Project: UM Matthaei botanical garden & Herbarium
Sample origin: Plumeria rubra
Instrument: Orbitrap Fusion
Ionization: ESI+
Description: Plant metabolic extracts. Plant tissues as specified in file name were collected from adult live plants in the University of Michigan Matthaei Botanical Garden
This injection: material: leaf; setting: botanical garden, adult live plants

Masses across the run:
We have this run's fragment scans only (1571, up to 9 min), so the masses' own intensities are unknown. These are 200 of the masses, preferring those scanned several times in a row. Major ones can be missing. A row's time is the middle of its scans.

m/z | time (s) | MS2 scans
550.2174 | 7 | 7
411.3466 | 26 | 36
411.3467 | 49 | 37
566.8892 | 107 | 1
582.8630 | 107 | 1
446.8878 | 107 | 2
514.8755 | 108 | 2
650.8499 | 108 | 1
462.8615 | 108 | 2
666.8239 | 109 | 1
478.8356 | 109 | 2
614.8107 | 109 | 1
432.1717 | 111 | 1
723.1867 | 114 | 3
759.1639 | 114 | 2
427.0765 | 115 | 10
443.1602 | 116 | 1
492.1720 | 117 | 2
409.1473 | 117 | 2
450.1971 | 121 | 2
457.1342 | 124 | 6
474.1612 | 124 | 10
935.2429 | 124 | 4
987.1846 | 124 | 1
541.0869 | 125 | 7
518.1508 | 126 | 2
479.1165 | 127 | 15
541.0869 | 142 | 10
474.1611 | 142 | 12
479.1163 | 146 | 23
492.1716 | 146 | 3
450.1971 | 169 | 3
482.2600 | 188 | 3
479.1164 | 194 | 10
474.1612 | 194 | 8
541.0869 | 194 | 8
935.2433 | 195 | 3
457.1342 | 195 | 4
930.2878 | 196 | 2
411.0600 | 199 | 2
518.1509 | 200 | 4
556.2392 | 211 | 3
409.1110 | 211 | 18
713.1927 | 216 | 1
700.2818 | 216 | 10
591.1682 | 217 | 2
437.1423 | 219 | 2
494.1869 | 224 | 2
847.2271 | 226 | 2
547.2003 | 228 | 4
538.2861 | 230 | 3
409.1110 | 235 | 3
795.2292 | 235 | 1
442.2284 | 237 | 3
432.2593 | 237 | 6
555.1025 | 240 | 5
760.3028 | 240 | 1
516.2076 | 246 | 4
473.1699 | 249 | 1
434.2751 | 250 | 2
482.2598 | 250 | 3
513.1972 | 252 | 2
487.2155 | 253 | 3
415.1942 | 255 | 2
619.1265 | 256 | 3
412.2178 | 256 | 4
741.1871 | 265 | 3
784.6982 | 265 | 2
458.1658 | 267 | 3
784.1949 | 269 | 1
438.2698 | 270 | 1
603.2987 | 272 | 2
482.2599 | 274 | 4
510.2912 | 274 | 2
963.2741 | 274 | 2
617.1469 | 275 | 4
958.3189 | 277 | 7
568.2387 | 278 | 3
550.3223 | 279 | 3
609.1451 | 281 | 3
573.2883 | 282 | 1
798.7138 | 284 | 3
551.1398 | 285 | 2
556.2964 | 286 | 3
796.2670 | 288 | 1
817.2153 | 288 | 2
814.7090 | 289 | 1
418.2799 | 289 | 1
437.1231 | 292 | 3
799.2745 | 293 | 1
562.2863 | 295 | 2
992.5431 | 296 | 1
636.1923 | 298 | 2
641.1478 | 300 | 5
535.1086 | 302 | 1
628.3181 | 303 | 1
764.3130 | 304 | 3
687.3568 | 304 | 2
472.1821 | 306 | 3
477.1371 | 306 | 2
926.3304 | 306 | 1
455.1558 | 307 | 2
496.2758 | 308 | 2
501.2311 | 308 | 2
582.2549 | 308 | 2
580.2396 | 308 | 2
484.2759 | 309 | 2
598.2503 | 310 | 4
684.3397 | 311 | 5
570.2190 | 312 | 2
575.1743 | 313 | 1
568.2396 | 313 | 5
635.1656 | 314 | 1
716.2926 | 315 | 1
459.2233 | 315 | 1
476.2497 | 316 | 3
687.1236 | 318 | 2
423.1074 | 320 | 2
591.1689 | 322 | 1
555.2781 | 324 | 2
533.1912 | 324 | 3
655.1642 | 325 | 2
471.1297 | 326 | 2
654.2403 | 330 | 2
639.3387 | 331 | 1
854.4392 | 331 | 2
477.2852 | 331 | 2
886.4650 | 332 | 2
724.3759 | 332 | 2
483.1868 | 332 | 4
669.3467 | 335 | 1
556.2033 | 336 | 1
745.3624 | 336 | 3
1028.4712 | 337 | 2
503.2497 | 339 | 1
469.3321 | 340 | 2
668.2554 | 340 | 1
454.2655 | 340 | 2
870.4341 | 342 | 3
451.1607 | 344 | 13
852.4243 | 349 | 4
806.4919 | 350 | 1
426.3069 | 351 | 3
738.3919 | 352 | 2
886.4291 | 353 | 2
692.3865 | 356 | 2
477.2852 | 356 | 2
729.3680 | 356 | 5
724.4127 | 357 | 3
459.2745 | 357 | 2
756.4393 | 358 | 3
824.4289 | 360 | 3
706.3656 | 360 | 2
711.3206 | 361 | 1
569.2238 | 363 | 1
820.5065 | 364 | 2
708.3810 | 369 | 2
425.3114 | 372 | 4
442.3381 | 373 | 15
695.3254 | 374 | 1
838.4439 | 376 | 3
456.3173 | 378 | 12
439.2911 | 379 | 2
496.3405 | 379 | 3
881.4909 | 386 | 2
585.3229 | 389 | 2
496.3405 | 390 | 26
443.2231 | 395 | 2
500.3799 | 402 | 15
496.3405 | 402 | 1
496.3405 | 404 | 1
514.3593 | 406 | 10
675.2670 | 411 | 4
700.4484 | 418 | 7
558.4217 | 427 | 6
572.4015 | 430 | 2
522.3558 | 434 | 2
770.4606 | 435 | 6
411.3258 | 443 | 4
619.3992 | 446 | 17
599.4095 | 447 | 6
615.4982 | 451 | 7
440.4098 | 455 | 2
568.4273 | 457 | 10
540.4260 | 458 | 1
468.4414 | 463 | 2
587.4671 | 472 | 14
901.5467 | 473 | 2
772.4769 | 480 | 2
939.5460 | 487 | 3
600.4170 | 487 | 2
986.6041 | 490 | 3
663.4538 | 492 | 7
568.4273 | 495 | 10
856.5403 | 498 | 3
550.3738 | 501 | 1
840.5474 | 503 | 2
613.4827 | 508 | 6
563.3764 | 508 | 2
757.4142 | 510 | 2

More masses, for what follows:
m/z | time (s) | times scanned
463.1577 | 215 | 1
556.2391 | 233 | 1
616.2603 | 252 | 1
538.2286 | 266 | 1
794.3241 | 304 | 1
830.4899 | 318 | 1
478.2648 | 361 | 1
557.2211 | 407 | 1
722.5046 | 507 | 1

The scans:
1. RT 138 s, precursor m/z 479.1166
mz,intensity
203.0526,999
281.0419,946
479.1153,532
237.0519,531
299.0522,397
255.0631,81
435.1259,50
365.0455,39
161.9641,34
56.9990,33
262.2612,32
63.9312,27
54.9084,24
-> Likely 15-Demethylplumieride, CC(O)C1=CC2(C=CC3C(C(=O)O)=COC(OC4OC(CO)C(O)C(O)C4O)C32)OC1=O or a close isomer (C20H24O12, [M+Na]+). Confidence 0.72. Likely class: Prenol lipids.
Peak assignments: 203.0526: C6H12NaO6+; 237.0519: C13H10NaO3+; 255.0631: C13H12NaO4+; 281.0419: C14H10NaO5+; 299.0522: C14H12NaO6+; 435.1259: C19H24NaO10+; 479.1153: C20H24NaO12+ precursor

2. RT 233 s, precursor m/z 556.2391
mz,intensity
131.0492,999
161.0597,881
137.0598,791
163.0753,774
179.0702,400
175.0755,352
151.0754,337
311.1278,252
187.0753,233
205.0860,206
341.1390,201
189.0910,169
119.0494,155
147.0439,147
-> Tentatively COc1cc(C(OC2OC(CO)C(O)C(O)C2O)C(CO)Oc2ccc(C=CCO)cc2OC)ccc1O or a related isomer (C26H34O12, [M+NH4]+). Confidence 0.53.
Peak assignments: 119.0494: C8H7O+; 131.0492: C9H7O+; 137.0598: C8H9O2+; 147.0439: C9H7O2+; 151.0754: C9H11O2+; 161.0597: C10H9O2+; 163.0753: C10H11O2+; 175.0755: C11H11O2+; 179.0702: C10H11O3+; 187.0753: C12H11O2+; 189.0910: C12H13O2+; 205.0860: C12H13O3+

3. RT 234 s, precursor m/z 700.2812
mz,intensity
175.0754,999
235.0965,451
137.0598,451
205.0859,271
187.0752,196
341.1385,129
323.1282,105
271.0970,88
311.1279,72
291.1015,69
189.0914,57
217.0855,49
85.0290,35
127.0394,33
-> Level 2: Pinoresinol diglucoside | C32H42O16 | [M+NH4]+ | COc1cc(C2OCC3C(c4ccc(OC5OC(CO)C(O)C(O)C5O)c(OC)c4)OCC23)ccc1OC1OC(CO)C(O)C(O)C1O No standard was run, so an isomer is possible.
Peak assignments: 85.0290: C4H5O2+; 137.0598: C8H9O2+; 175.0754: C11H11O2+; 187.0752: C12H11O2+; 189.0914: C12H13O2+; 205.0859: C12H13O3+; 217.0855: C13H13O3+; 235.0965: C13H15O4+; 271.0970: C16H15O4+; 291.1015: C19H15O3+; 311.1279: C19H19O4+; 323.1282: C20H19O4+; 341.1385: C20H21O5+

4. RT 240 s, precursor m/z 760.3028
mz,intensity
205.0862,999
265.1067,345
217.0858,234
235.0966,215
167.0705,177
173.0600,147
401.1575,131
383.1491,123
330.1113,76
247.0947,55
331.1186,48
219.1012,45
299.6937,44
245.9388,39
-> [M+NH4]+, C34H46O18, COc1cc(C2OCC3C(c4cc(OC)c(OC5OC(CO)C(O)C(O)C5O)c(OC)c4)OCC23)cc(OC)c1OC1OC(CO)C(O)C(O)C1O, Eleutheroside E [level 2] No standard was run, so an isomer is possible.
Peak assignments: 167.0705: C9H11O3+; 173.0600: C11H9O2+; 205.0862: C12H13O3+; 217.0858: C13H13O3+; 219.1012: C13H15O3+; 235.0966: C13H15O4+; 265.1067: C14H17O5+; 331.1186: C18H19O6+; 383.1491: C22H23O6+

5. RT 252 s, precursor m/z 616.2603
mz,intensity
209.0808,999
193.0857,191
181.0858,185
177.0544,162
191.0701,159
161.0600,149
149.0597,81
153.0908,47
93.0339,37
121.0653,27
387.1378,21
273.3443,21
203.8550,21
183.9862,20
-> Tentatively COc1cc(C=CCO)cc(OC)c1OC(CO)C(O)c1cc(OC)c(OC2OC(CO)C(O)C(O)C2O)c(OC)c1 or a related isomer (C28H38O14, [M+NH4]+). Confidence 0.52.
Structure candidates for C28H38O14 [M+NH4]+, most likely first: COc1cc(C=CCO)cc(OC)c1OC(CO)C(O)c1cc(OC)c(OC2OC(CO)C(O)C(O)C2O)c(OC)c1: 11%; COc1cc(C(O)C(COC2OC(CO)C(O)C(O)C2O)Oc2c(OC)cc(C=CCO)cc2OC)cc(OC)c1O: 9%; COc1cc(C(O)C(CO)Oc2c(OC)cc(C=CCOC3OC(CO)C(O)C(O)C3O)cc2OC)cc(OC)c1O: 4%; COc1cc(C(O)C(COC2C(O)OC(CO)C(O)C2O)Oc2c(OC)cc(C=CCO)cc2OC)cc(OC)c1O: 3%; not listed: 73%
Peak assignments: 149.0597: C9H9O2+; 153.0908: C9H13O2+; 161.0600: C10H9O2+; 177.0544: C10H9O3+; 181.0858: C10H13O3+; 191.0701: C11H11O3+; 193.0857: C11H13O3+; 209.0808: C11H13O4+

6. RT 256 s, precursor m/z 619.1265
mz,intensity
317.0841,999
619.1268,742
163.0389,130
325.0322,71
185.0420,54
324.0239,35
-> Tentatively Quercetin 3-sambubioside, O=c1c(OC2OC(CO)C(O)C(O)C2OC2OCC(O)C(O)C2O)c(-c2ccc(O)c(O)c2)oc2cc(O)cc(O)c12 or a related isomer (C26H28O16, [M+Na]+). Confidence 0.52. Likely class: Flavonoids.
Structure candidates for C26H28O16 [M+Na]+, most likely first: Quercetin 3-sambubioside, O=c1c(OC2OC(CO)C(O)C(O)C2OC2OCC(O)C(O)C2O)c(-c2ccc(O)c(O)c2)oc2cc(O)cc(O)c12: 29%; Quercetin-3-O-vicianoside, O=c1c(OC2OC(COC3OCC(O)C(O)C3O)C(O)C(O)C2O)c(-c2ccc(O)c(O)c2)oc2cc(O)cc(O)c12: 5%; not listed: 66%
Peak assignments: 163.0389: C9H7O3+; 185.0420: C6H10NaO5+; 317.0841: C11H18NaO9+; 325.0322: C15H10NaO7+; 619.1268: C26H28NaO16+ precursor

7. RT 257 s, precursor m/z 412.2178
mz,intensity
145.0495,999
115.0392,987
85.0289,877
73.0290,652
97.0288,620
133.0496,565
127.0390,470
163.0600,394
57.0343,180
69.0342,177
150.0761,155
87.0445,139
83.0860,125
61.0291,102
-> C17H30O10, seen as [M+NH4]+. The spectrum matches 3-Hexenylvicianoside, C(OC1OCC(O)C(O)C1O)C1OC(OCCC=CCC)C(O)C(O)C1O (MSI level 2). Stereochemistry is not determined.
Peak assignments: 57.0343: C3H5O+; 61.0291: C2H5O2+; 69.0342: C4H5O+; 73.0290: C3H5O2+; 83.0860: C6H11+; 85.0289: C4H5O2+; 97.0288: C5H5O2+; 115.0392: C5H7O3+; 127.0390: C6H7O3+; 133.0496: C5H9O4+; 145.0495: C6H9O4+; 150.0761: C5H12NO4+; 163.0600: C6H11O5+

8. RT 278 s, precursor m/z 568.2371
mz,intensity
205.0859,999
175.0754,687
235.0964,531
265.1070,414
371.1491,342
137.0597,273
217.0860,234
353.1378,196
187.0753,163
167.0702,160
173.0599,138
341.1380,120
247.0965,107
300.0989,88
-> Tentatively Isoeucommin A, COc1cc(C2OCC3C(c4cc(OC)c(O)c(OC)c4)OCC23)ccc1OC1OC(CO)C(O)C(O)C1O or a related isomer (C27H34O12, [M+NH4]+). Confidence 0.52. Likely class: Lignan glycosides.
Structure candidates for C27H34O12 [M+NH4]+, most likely first: Isoeucommin A, COc1cc(C2OCC3C(c4cc(OC)c(O)c(OC)c4)OCC23)ccc1OC1OC(CO)C(O)C(O)C1O: 26%; Eucommin A, COc1cc(C2OCC3C(c4cc(OC)c(OC5OC(CO)C(O)C(O)C5O)c(OC)c4)OCC23)ccc1O: 11%; not listed: 63%
Peak assignments: 137.0597: C8H9O2+; 167.0702: C9H11O3+; 173.0599: C11H9O2+; 175.0754: C11H11O2+; 187.0753: C12H11O2+; 205.0859: C12H13O3+; 217.0860: C13H13O3+; 235.0964: C13H15O4+; 247.0965: C14H15O4+; 265.1070: C14H17O5+; 341.1380: C20H21O5+; 371.1491: C21H23O6+

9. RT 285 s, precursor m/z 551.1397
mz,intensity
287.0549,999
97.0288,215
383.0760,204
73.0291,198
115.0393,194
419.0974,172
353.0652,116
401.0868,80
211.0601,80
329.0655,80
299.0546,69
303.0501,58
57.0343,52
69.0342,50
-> Tentatively O=c1c(OC2OC(CO)C(O)C2OC2OCC(O)C(O)C2O)c(-c2ccc(O)cc2)oc2cc(O)cc(O)c12 or a related isomer (C25H26O14, [M+H]+). Confidence 0.53. Likely class: Flavonoids.
Structure candidates for C25H26O14 [M+H]+, most likely first: O=c1c(OC2OC(CO)C(O)C2OC2OCC(O)C(O)C2O)c(-c2ccc(O)cc2)oc2cc(O)cc(O)c12: 15%; O=c1c(OC2OCC(O)C(O)C2OC2OCC(O)C(O)C2O)c(-c2ccc(O)cc2)oc2cc(O)cc(O)c12: 4%; not listed: 81%
Peak assignments: 57.0343: C3H5O+; 69.0342: C4H5O+; 73.0291: C3H5O2+; 97.0288: C5H5O2+; 115.0393: C5H7O3+; 211.0601: C10H11O5+; 287.0549: C15H11O6+; 299.0546: C16H11O6+; 303.0501: C15H11O7+; 329.0655: C17H13O7+; 353.0652: C19H13O7+; 383.0760: C20H15O8+; 401.0868: C20H17O9+; 419.0974: C20H19O10+

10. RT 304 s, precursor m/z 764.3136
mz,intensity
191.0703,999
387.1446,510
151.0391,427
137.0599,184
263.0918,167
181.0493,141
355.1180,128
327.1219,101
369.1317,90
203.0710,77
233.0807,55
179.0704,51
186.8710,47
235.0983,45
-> Tentatively COc1cc(C2OC(c3cc(OC)c(OC(CO)C(O)c4ccc(OC5OC(CO)C(O)C(O)C5O)c(OC)c4)c(OC)c3)C3COCC23)ccc1O or a related isomer (C37H46O16, [M+NH4]+). Confidence 0.52. Likely class: Lignan glycosides.
Peak assignments: 137.0599: C8H9O2+; 151.0391: C8H7O3+; 179.0704: C10H11O3+; 181.0493: C9H9O4+; 191.0703: C11H11O3+; 203.0710: C12H11O3+; 233.0807: C13H13O4+; 263.0918: C14H15O5+; 355.1180: C20H19O6+; 387.1446: C21H23O7+

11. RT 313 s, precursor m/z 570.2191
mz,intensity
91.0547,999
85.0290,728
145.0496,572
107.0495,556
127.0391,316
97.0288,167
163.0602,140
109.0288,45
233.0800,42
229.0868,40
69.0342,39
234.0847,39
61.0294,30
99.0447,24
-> Tentatively O=C(OCc1ccccc1)c1ccccc1OC1OC(COC2OC(CO)C(O)C(O)C2O)C(O)C(O)C1O or a related isomer (C26H32O13, [M+NH4]+). Confidence 0.52.
Structure candidates for C26H32O13 [M+NH4]+, most likely first: O=C(OCc1ccccc1)c1ccccc1OC1OC(COC2OC(CO)C(O)C(O)C2O)C(O)C(O)C1O: 18%; not listed: 82%
Peak assignments: 85.0290: C4H5O2+; 91.0547: C7H7+; 97.0288: C5H5O2+; 107.0495: C7H7O+; 109.0288: C6H5O2+; 127.0391: C6H7O3+; 145.0496: C6H9O4+; 163.0602: C6H11O5+

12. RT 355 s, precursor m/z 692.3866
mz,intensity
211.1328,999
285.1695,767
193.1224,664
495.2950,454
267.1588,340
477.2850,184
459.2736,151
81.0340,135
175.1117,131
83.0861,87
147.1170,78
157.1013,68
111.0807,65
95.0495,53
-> Probably MGDG 24:4;O4, C33H54O14, as [M+NH4]+. Confidence 0.80.
Peak assignments: 81.0340: C5H5O+; 83.0861: C6H11+; 95.0495: C6H7O+; 111.0807: C7H11O+; 147.1170: C11H15+; 157.1013: C12H13+; 175.1117: C12H15O+; 193.1224: C12H17O2+; 211.1328: C12H19O3+; 267.1588: C15H23O4+; 285.1695: C15H25O5+; 495.2950: C27H43O8+

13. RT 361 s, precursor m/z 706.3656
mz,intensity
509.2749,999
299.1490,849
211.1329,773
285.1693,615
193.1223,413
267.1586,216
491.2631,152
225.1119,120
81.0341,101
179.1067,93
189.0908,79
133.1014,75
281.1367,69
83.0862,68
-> A weak lead: MGDG 24:5;O5, C33H52O15, [M+NH4]+. Confidence 0.65.
Peak assignments: 81.0341: C5H5O+; 83.0862: C6H11+; 133.1014: C10H13+; 179.1067: C11H15O2+; 189.0908: C12H13O2+; 193.1223: C12H17O2+; 211.1329: C12H19O3+; 225.1119: C12H17O4+; 267.1586: C15H23O4+; 285.1693: C15H25O5+; 299.1490: C15H23O6+; 509.2749: C27H41O9+

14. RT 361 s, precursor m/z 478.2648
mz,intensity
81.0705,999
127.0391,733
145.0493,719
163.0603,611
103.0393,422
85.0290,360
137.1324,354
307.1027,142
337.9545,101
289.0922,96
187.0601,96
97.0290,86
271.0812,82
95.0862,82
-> Tentatively C=CC(C)(CCC=C(C)C)OC1OC(COC(=O)CC(C)(O)CC(=O)O)C(O)C(O)C1O or a related isomer (C22H36O10, [M+NH4]+). Confidence 0.51. Likely class: Saccharolipids.
Structure candidates for C22H36O10 [M+NH4]+, most likely first: C=CC(C)(CCC=C(C)C)OC1OC(COC(=O)CC(C)(O)CC(=O)O)C(O)C(O)C1O: 37%; CC(C)=CCCC(C)=CCOC1OC(COC(=O)CC(C)(O)CC(=O)O)C(O)C(O)C1O (in silico): 3%; not listed: 60%
Peak assignments: 81.0705: C6H9+; 85.0290: C4H5O2+; 95.0862: C7H11+; 97.0290: C5H5O2+; 103.0393: C4H7O3+; 127.0391: C6H7O3+; 137.1324: C10H17+; 145.0493: C6H9O4+; 163.0603: C6H11O5+; 187.0601: C8H11O5+; 289.0922: C12H17O8+; 307.1027: C12H19O9+

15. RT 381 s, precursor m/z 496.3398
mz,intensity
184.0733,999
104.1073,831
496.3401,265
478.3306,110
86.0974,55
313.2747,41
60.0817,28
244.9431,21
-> Lipid: LPC 16:0 (C24H50NO7P, [M+H]+).
Peak assignments: 86.0974: C5H12N+; 104.1073: C5H14NO+; 184.0733: C5H15NO4P+; 313.2747: C19H37O3+; 478.3306: C24H49NO6P+; 496.3401: C24H51NO7P+ precursor

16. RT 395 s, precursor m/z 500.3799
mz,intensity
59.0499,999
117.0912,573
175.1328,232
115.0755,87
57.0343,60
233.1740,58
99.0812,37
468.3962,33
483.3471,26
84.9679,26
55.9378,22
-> [M+NH4]+ of C24H50O9, probably PPG (8), CC(O)COC(C)COC(C)COC(C)COC(C)COC(C)COC(C)COC(C)CO. Confidence 0.72. Likely class: Organooxygen compounds.
Structure candidates for C24H50O9 [M+NH4]+, most likely first: PPG (8), CC(O)COC(C)COC(C)COC(C)COC(C)COC(C)COC(C)COC(C)CO: 72%; CC(O)COC(C)COC(C)COC(C)COCC(C)OCC(C)OCC(C)OCC(C)O: 6%; not listed: 22%
Peak assignments: 57.0343: C3H5O+; 59.0499: C3H7O+; 115.0755: C6H11O2+; 117.0912: C6H13O2+; 175.1328: C9H19O3+; 233.1740: C12H25O4+

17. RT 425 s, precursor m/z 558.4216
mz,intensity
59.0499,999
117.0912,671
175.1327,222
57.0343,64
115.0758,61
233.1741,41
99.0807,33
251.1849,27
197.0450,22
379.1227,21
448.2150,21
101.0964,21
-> PPG (9), CC(O)COC(C)COC(C)COC(C)COC(C)COC(C)COC(C)COC(C)COC(C)CO; C27H56O10, [M+NH4]+. No standard was run. Confidence 0.97.
Structure candidates for C27H56O10 [M+NH4]+, most likely first: PPG (9), CC(O)COC(C)COC(C)COC(C)COC(C)COC(C)COC(C)COC(C)COC(C)CO: 97%; not listed: 3%
Peak assignments: 57.0343: C3H5O+; 59.0499: C3H7O+; 115.0758: C6H11O2+; 117.0912: C6H13O2+; 175.1327: C9H19O3+; 233.1741: C12H25O4+

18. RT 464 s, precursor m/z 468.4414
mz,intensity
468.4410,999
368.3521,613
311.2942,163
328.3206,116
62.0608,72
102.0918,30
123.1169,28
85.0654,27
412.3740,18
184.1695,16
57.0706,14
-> Likely CCCCCCCCCCCCCCCCCC(=O)OCCN1C(C)(C)CC(O)CC1(C)C or a close isomer (C29H57NO3, [M+H]+). Confidence 0.71. Likely class: Fatty Acyls.
Peak assignments: 62.0608: C2H8NO+; 85.0654: C5H9O+; 102.0918: C5H12NO+; 123.1169: C9H15+; 311.2942: C20H39O2+; 328.3206: C20H42NO2+; 368.3521: C23H46NO2+; 468.4410: C29H58NO3+ precursor

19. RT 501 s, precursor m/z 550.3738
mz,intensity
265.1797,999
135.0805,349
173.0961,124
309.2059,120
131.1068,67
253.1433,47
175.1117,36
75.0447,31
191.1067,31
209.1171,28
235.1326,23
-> [M+NH4]+ of C31H48O7; best candidate, uncertain: CCCCOCCOCC(O)COc1ccc(C(C)(C)c2ccc(OCC(O)COCCCC)cc2)cc1. Confidence 0.65.
Structure candidates for C31H48O7 [M+NH4]+, most likely first: CCCCOCCOCC(O)COc1ccc(C(C)(C)c2ccc(OCC(O)COCCCC)cc2)cc1: 65%; CC(C)COCCOCC(O)COc1ccc(C(C)(C)c2ccc(OCC(O)COCC(C)C)cc2)cc1 (in silico): 3%; not listed: 32%
Peak assignments: 131.1068: C7H15O2+; 135.0805: C9H11O+; 173.0961: C12H13O+; 253.1433: C14H21O4+; 265.1797: C16H25O3+; 309.2059: C18H29O4+

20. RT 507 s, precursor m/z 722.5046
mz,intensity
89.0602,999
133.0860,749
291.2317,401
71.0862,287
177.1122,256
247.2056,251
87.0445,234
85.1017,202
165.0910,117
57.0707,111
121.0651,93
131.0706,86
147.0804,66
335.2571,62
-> Tentatively CCCCCCCCCc1ccc(OCCOCCOCCOCCOCCOCCOCCOCCOCCOCCOCCO)cc1 or a related isomer (C37H68O12, [M+NH4]+). Confidence 0.53. Likely class: Phenol ethers.
Structure candidates for C37H68O12 [M+NH4]+, most likely first: CCCCCCCCCc1ccc(OCCOCCOCCOCCOCCOCCOCCOCCOCCOCCOCCO)cc1: 37%; CCCCCCC(C)(C)c1ccc(OCCOCCOCCOCCOCCOCCOCCOCCOCCOCCOCCO)cc1: 11%; CCC(C)CCC(CC)c1ccc(OCCOCCOCCOCCOCCOCCOCCOCCOCCOCCOCCO)cc1: 6%; not listed: 46%
Peak assignments: 57.0707: C4H9+; 71.0862: C5H11+; 85.1017: C6H13+; 87.0445: C4H7O2+; 89.0602: C4H9O2+; 121.0651: C8H9O+; 131.0706: C6H11O3+; 133.0860: C6H13O3+; 147.0804: C10H11O+; 165.0910: C10H13O2+; 177.1122: C8H17O4+; 247.2056: C17H27O+; 291.2317: C19H31O2+

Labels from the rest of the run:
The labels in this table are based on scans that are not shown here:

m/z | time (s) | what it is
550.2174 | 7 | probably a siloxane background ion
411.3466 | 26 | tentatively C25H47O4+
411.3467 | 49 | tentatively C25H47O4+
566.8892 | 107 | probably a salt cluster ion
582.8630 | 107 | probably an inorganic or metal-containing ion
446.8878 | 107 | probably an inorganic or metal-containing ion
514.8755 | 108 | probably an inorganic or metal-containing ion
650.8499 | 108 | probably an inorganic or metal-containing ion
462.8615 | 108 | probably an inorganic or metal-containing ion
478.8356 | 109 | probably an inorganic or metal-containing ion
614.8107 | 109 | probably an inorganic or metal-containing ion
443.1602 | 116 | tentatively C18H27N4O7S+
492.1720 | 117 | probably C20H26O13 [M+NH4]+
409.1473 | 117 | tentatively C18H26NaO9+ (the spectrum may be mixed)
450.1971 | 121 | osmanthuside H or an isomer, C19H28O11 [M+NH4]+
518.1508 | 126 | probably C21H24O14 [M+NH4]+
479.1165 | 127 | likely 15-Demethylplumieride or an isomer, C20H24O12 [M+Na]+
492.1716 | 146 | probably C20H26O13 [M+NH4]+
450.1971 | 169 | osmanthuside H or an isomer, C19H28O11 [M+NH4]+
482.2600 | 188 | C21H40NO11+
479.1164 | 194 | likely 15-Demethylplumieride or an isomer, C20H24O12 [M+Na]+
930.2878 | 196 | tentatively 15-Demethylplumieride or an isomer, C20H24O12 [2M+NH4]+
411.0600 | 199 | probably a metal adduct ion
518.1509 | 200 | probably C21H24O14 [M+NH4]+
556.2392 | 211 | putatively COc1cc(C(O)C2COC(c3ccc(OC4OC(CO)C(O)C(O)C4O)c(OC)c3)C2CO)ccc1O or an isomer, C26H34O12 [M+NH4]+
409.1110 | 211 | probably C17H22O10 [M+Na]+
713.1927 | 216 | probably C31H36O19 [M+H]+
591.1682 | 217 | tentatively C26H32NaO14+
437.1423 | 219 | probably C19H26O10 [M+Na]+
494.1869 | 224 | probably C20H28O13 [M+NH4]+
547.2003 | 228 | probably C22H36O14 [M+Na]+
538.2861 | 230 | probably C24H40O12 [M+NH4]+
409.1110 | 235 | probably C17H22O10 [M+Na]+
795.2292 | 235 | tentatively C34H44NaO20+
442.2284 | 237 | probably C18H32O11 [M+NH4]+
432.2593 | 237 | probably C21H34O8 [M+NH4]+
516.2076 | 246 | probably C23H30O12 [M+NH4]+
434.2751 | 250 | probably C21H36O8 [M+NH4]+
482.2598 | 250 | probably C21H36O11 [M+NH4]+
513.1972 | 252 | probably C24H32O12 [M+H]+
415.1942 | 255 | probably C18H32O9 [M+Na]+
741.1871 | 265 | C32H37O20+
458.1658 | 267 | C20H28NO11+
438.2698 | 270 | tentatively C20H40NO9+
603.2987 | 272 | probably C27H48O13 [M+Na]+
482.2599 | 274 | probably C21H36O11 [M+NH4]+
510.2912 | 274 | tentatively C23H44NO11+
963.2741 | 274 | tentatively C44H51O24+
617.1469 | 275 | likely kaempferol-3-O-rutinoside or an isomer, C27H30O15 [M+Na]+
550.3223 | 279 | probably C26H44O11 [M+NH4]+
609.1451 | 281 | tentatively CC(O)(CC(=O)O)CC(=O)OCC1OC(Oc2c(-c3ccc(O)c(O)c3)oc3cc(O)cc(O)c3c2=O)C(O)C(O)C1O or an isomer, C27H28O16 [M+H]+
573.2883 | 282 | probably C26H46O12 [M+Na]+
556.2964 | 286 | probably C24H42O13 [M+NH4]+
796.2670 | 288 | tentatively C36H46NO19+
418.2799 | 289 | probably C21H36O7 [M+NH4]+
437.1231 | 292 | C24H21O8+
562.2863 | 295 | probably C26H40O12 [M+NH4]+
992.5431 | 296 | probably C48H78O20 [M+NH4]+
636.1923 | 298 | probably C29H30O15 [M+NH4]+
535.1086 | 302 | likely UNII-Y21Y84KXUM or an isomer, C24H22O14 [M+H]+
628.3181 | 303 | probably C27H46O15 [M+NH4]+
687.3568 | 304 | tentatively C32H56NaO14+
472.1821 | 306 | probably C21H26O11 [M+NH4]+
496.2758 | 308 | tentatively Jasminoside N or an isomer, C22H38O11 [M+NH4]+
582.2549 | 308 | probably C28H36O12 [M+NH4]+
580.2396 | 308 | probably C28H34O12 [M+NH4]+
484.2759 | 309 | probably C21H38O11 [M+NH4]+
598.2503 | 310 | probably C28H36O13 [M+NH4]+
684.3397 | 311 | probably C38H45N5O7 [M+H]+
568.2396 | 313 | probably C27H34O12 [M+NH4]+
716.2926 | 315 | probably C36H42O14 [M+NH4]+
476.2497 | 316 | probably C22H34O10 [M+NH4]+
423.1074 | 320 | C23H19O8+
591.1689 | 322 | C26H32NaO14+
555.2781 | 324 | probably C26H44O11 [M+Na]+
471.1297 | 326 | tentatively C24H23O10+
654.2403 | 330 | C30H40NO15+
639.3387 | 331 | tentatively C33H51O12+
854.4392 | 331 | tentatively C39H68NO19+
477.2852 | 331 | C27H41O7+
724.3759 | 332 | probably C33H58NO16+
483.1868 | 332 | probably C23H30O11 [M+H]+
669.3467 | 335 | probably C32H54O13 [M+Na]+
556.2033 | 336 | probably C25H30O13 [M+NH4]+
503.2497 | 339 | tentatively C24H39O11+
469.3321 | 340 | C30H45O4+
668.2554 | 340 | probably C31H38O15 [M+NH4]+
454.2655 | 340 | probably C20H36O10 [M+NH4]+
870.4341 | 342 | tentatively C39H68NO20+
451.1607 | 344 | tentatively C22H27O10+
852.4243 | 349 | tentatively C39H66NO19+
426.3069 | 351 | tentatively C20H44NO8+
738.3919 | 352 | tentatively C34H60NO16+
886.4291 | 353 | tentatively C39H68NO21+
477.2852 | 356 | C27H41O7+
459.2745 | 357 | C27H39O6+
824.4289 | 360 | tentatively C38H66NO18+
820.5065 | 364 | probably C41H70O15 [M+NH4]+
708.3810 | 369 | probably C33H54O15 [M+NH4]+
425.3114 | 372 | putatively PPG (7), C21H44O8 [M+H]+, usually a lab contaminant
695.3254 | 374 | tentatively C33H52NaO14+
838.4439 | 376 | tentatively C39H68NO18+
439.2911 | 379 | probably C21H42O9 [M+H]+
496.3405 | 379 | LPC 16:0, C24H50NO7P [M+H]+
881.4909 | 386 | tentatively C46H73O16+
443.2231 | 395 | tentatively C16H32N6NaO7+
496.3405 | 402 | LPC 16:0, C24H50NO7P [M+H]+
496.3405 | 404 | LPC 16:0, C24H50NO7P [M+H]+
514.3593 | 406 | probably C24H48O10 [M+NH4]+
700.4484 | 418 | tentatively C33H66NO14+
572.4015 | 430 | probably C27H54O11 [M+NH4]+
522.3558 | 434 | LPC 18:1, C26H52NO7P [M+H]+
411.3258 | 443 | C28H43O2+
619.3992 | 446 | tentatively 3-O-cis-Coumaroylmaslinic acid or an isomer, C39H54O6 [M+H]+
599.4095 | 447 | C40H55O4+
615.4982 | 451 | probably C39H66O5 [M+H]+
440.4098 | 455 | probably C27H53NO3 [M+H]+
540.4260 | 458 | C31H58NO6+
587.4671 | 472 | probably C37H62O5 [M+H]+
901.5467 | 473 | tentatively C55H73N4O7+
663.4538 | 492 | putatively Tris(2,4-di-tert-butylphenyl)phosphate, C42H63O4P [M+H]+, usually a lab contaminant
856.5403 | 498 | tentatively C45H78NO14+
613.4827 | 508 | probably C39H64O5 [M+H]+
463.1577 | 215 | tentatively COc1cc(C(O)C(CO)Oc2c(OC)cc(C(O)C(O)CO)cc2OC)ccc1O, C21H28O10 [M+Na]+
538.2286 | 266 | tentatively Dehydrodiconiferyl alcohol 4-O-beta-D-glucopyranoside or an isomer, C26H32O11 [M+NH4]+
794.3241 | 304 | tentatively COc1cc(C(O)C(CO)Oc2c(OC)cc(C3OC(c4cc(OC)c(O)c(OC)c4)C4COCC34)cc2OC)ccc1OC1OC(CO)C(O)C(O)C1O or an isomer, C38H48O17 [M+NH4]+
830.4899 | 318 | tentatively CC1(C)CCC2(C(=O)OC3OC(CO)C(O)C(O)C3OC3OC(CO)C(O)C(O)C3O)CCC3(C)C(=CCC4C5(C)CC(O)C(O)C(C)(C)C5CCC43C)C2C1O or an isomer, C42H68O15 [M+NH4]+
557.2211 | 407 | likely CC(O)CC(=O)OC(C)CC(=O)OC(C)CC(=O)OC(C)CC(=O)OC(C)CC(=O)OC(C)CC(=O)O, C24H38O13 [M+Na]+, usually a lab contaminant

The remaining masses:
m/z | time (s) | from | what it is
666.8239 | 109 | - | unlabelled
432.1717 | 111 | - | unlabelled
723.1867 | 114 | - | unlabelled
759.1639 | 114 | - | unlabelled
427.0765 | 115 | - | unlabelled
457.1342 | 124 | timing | probably [M+H]+ of the molecule that gives 479.1165 (likely 15-Demethylplumieride or an isomer)
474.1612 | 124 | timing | probably [M+NH4]+ of the molecule that gives 479.1165 (likely 15-Demethylplumieride or an isomer)
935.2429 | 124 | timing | probably [2M+Na]+ of the molecule that gives 479.1165 (likely 15-Demethylplumieride or an isomer)
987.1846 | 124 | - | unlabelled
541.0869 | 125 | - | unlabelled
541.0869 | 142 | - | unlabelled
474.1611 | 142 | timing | probably [M+NH4]+ of the molecule that gives 479.1163 (likely 15-Demethylplumieride or an isomer)
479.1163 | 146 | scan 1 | likely 15-Demethylplumieride or an isomer, C20H24O12 [M+Na]+
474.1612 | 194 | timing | probably [M+NH4]+ of the molecule that gives 479.1164 (likely 15-Demethylplumieride or an isomer)
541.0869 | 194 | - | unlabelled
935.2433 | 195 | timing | probably [2M+Na]+ of the molecule that gives 479.1164 (likely 15-Demethylplumieride or an isomer)
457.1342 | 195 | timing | probably [M+H]+ of the molecule that gives 479.1164 (likely 15-Demethylplumieride or an isomer)
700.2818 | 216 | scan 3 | putatively Pinoresinol diglucoside or an isomer, C32H42O16 [M+NH4]+
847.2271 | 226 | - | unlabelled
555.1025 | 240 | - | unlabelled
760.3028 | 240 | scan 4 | putatively Eleutheroside E or an isomer, C34H46O18 [M+NH4]+
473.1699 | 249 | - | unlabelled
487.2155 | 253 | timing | probably [M+Na]+ of the molecule that gives 482.2598 (C21H36O11)
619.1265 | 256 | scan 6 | tentatively Quercetin 3-sambubioside or an isomer, C26H28O16 [M+Na]+
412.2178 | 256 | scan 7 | putatively 3-Hexenylvicianoside or an isomer, C17H30O10 [M+NH4]+
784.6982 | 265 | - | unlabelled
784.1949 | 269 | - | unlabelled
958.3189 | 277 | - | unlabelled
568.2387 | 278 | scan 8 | tentatively Isoeucommin A or an isomer, C27H34O12 [M+NH4]+
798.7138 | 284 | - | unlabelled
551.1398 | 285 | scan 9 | tentatively O=c1c(OC2OC(CO)C(O)C2OC2OCC(O)C(O)C2O)c(-c2ccc(O)cc2)oc2cc(O)cc(O)c12 or an isomer, C25H26O14 [M+H]+
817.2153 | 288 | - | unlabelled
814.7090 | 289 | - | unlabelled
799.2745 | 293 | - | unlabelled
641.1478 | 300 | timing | probably [M+Na]+ of the molecule that gives 636.1923 (C29H30O15)
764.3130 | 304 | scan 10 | tentatively COc1cc(C2OC(c3cc(OC)c(OC(CO)C(O)c4ccc(OC5OC(CO)C(O)C(O)C5O)c(OC)c4)c(OC)c3)C3COCC23)ccc1O or an isomer, C37H46O16 [M+NH4]+
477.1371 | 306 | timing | probably [M+Na]+ of the molecule that gives 472.1821 (C21H26O11)
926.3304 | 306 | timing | probably [2M+NH4]+ of the molecule that gives 472.1821 (C21H26O11)
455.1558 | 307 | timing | probably [M+H]+ of the molecule that gives 472.1821 (C21H26O11)
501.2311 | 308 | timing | probably [M+Na]+ of the molecule that gives 496.2758 (tentatively Jasminoside N or an isomer)
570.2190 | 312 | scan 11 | tentatively O=C(OCc1ccccc1)c1ccccc1OC1OC(COC2OC(CO)C(O)C(O)C2O)C(O)C(O)C1O or an isomer, C26H32O13 [M+NH4]+
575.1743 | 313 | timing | probably [M+Na]+ of the molecule that gives 570.2190 (C26H32O13)
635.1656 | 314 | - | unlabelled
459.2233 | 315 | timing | probably [M+H]+ of the molecule that gives 476.2497 (C22H34O10)
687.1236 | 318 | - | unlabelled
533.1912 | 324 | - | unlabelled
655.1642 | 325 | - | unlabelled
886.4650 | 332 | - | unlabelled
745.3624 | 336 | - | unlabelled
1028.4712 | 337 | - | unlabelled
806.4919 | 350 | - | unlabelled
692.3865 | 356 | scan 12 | likely MGDG 24:4;O4, C33H54O14 [M+NH4]+
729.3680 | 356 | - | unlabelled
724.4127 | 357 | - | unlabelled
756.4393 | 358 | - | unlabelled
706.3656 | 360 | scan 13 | tentatively MGDG 24:5;O5, C33H52O15 [M+NH4]+
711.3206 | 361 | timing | probably [M+Na]+ of the molecule that gives 706.3656 (tentatively MGDG 24:5;O5)
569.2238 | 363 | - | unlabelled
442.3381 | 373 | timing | probably [M+NH4]+ of the molecule that gives 425.3114 (putatively PPG (7)), usually a lab contaminant
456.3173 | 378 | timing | probably [M+NH4]+ of the molecule that gives 439.2911 (C21H42O9)
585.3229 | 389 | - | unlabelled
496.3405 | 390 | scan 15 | LPC 16:0, C24H50NO7P [M+H]+
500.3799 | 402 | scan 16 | likely PPG (8), C24H50O9 [M+NH4]+, usually a lab contaminant
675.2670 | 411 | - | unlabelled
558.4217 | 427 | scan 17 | PPG (9), C27H56O10 [M+NH4]+, usually a lab contaminant
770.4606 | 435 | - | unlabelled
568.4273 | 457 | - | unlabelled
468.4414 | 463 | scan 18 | likely CCCCCCCCCCCCCCCCCC(=O)OCCN1C(C)(C)CC(O)CC1(C)C or an isomer, C29H57NO3 [M+H]+, usually a lab contaminant
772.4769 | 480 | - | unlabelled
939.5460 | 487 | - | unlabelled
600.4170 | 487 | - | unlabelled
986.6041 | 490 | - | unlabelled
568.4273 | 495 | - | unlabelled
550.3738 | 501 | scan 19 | tentatively CCCCOCCOCC(O)COc1ccc(C(C)(C)c2ccc(OCC(O)COCCCC)cc2)cc1, C31H48O7 [M+NH4]+, usually a lab contaminant
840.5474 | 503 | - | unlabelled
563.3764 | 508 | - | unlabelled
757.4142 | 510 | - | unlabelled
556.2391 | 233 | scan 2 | tentatively COc1cc(C(OC2OC(CO)C(O)C(O)C2O)C(CO)Oc2ccc(C=CCO)cc2OC)ccc1O or an isomer, C26H34O12 [M+NH4]+
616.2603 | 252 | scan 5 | tentatively COc1cc(C=CCO)cc(OC)c1OC(CO)C(O)c1cc(OC)c(OC2OC(CO)C(O)C(O)C2O)c(OC)c1 or an isomer, C28H38O14 [M+NH4]+
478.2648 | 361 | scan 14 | tentatively C=CC(C)(CCC=C(C)C)OC1OC(COC(=O)CC(C)(O)CC(=O)O)C(O)C(O)C1O or an isomer, C22H36O10 [M+NH4]+
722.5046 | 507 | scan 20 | tentatively CCCCCCCCCc1ccc(OCCOCCOCCOCCOCCOCCOCCOCCOCCOCCOCCO)cc1 or an isomer, C37H68O12 [M+NH4]+, usually a lab contaminant

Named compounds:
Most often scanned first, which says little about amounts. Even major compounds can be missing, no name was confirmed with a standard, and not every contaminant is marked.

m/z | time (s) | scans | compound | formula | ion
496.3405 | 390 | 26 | LPC 16:0 | C24H50NO7P | [M+H]+
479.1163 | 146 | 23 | likely 15-Demethylplumieride or an isomer | C20H24O12 | [M+Na]+
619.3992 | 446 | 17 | tentatively 3-O-cis-Coumaroylmaslinic acid or an isomer | C39H54O6 | [M+H]+
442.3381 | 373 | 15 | putatively PPG (7), usually a lab contaminant | C21H44O8 | probably [M+NH4]+
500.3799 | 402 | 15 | likely PPG (8), usually a lab contaminant | C24H50O9 | [M+NH4]+
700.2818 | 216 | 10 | putatively Pinoresinol diglucoside or an isomer | C32H42O16 | [M+NH4]+
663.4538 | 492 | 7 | putatively Tris(2,4-di-tert-butylphenyl)phosphate, usually a lab contaminant | C42H63O4P | [M+H]+
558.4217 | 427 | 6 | PPG (9), usually a lab contaminant | C27H56O10 | [M+NH4]+
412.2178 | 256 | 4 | putatively 3-Hexenylvicianoside or an isomer | C17H30O10 | [M+NH4]+
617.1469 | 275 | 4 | likely kaempferol-3-O-rutinoside or an isomer | C27H30O15 | [M+Na]+
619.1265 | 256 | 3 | tentatively Quercetin 3-sambubioside or an isomer | C26H28O16 | [M+Na]+
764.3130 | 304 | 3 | tentatively COc1cc(C2OC(c3cc(OC)c(OC(CO)C(O)c4ccc(OC5OC(CO)C(O)C(O)C5O)c(OC)c4)c(OC)c3)C3COCC23)ccc1O or an isomer | C37H46O16 | [M+NH4]+
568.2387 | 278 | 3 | tentatively Isoeucommin A or an isomer | C27H34O12 | [M+NH4]+
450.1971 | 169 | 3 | osmanthuside H or an isomer | C19H28O11 | [M+NH4]+
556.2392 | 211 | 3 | putatively COc1cc(C(O)C2COC(c3ccc(OC4OC(CO)C(O)C(O)C4O)c(OC)c3)C2CO)ccc1O or an isomer | C26H34O12 | [M+NH4]+
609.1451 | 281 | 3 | tentatively CC(O)(CC(=O)O)CC(=O)OCC1OC(Oc2c(-c3ccc(O)c(O)c3)oc3cc(O)cc(O)c3c2=O)C(O)C(O)C1O or an isomer | C27H28O16 | [M+H]+
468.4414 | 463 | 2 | likely CCCCCCCCCCCCCCCCCC(=O)OCCN1C(C)(C)CC(O)CC1(C)C or an isomer, usually a lab contaminant | C29H57NO3 | [M+H]+
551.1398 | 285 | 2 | tentatively O=c1c(OC2OC(CO)C(O)C2OC2OCC(O)C(O)C2O)c(-c2ccc(O)cc2)oc2cc(O)cc(O)c12 or an isomer | C25H26O14 | [M+H]+
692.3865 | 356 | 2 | likely MGDG 24:4;O4 | C33H54O14 | [M+NH4]+
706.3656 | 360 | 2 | tentatively MGDG 24:5;O5 | C33H52O15 | [M+NH4]+
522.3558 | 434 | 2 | LPC 18:1 | C26H52NO7P | [M+H]+
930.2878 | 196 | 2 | tentatively 15-Demethylplumieride or an isomer | C20H24O12 | [2M+NH4]+
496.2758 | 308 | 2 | tentatively Jasminoside N or an isomer | C22H38O11 | [M+NH4]+
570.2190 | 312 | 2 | tentatively O=C(OCc1ccccc1)c1ccccc1OC1OC(COC2OC(CO)C(O)C(O)C2O)C(O)C(O)C1O or an isomer | C26H32O13 | [M+NH4]+
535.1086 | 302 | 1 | likely UNII-Y21Y84KXUM or an isomer | C24H22O14 | [M+H]+
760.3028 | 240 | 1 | putatively Eleutheroside E or an isomer | C34H46O18 | [M+NH4]+
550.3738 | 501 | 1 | tentatively CCCCOCCOCC(O)COc1ccc(C(C)(C)c2ccc(OCC(O)COCCCC)cc2)cc1, usually a lab contaminant | C31H48O7 | [M+NH4]+
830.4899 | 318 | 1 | tentatively CC1(C)CCC2(C(=O)OC3OC(CO)C(O)C(O)C3OC3OC(CO)C(O)C(O)C3O)CCC3(C)C(=CCC4C5(C)CC(O)C(O)C(C)(C)C5CCC43C)C2C1O or an isomer | C42H68O15 | [M+NH4]+
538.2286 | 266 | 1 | tentatively Dehydrodiconiferyl alcohol 4-O-beta-D-glucopyranoside or an isomer | C26H32O11 | [M+NH4]+
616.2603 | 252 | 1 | tentatively COc1cc(C=CCO)cc(OC)c1OC(CO)C(O)c1cc(OC)c(OC2OC(CO)C(O)C(O)C2O)c(OC)c1 or an isomer | C28H38O14 | [M+NH4]+
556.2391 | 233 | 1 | tentatively COc1cc(C(OC2OC(CO)C(O)C(O)C2O)C(CO)Oc2ccc(C=CCO)cc2OC)ccc1O or an isomer | C26H34O12 | [M+NH4]+
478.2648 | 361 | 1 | tentatively C=CC(C)(CCC=C(C)C)OC1OC(COC(=O)CC(C)(O)CC(=O)O)C(O)C(O)C1O or an isomer | C22H36O10 | [M+NH4]+
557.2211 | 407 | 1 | likely CC(O)CC(=O)OC(C)CC(=O)OC(C)CC(=O)OC(C)CC(=O)OC(C)CC(=O)OC(C)CC(=O)O, usually a lab contaminant | C24H38O13 | [M+Na]+
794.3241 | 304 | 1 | tentatively COc1cc(C(O)C(CO)Oc2c(OC)cc(C3OC(c4cc(OC)c(O)c(OC)c4)C4COCC34)cc2OC)ccc1OC1OC(CO)C(O)C(O)C1O or an isomer | C38H48O17 | [M+NH4]+
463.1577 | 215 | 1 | tentatively COc1cc(C(O)C(CO)Oc2c(OC)cc(C(O)C(O)CO)cc2OC)ccc1O | C21H28O10 | [M+Na]+
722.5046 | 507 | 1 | tentatively CCCCCCCCCc1ccc(OCCOCCOCCOCCOCCOCCOCCOCCOCCOCCOCCO)cc1 or an isomer, usually a lab contaminant | C37H68O12 | [M+NH4]+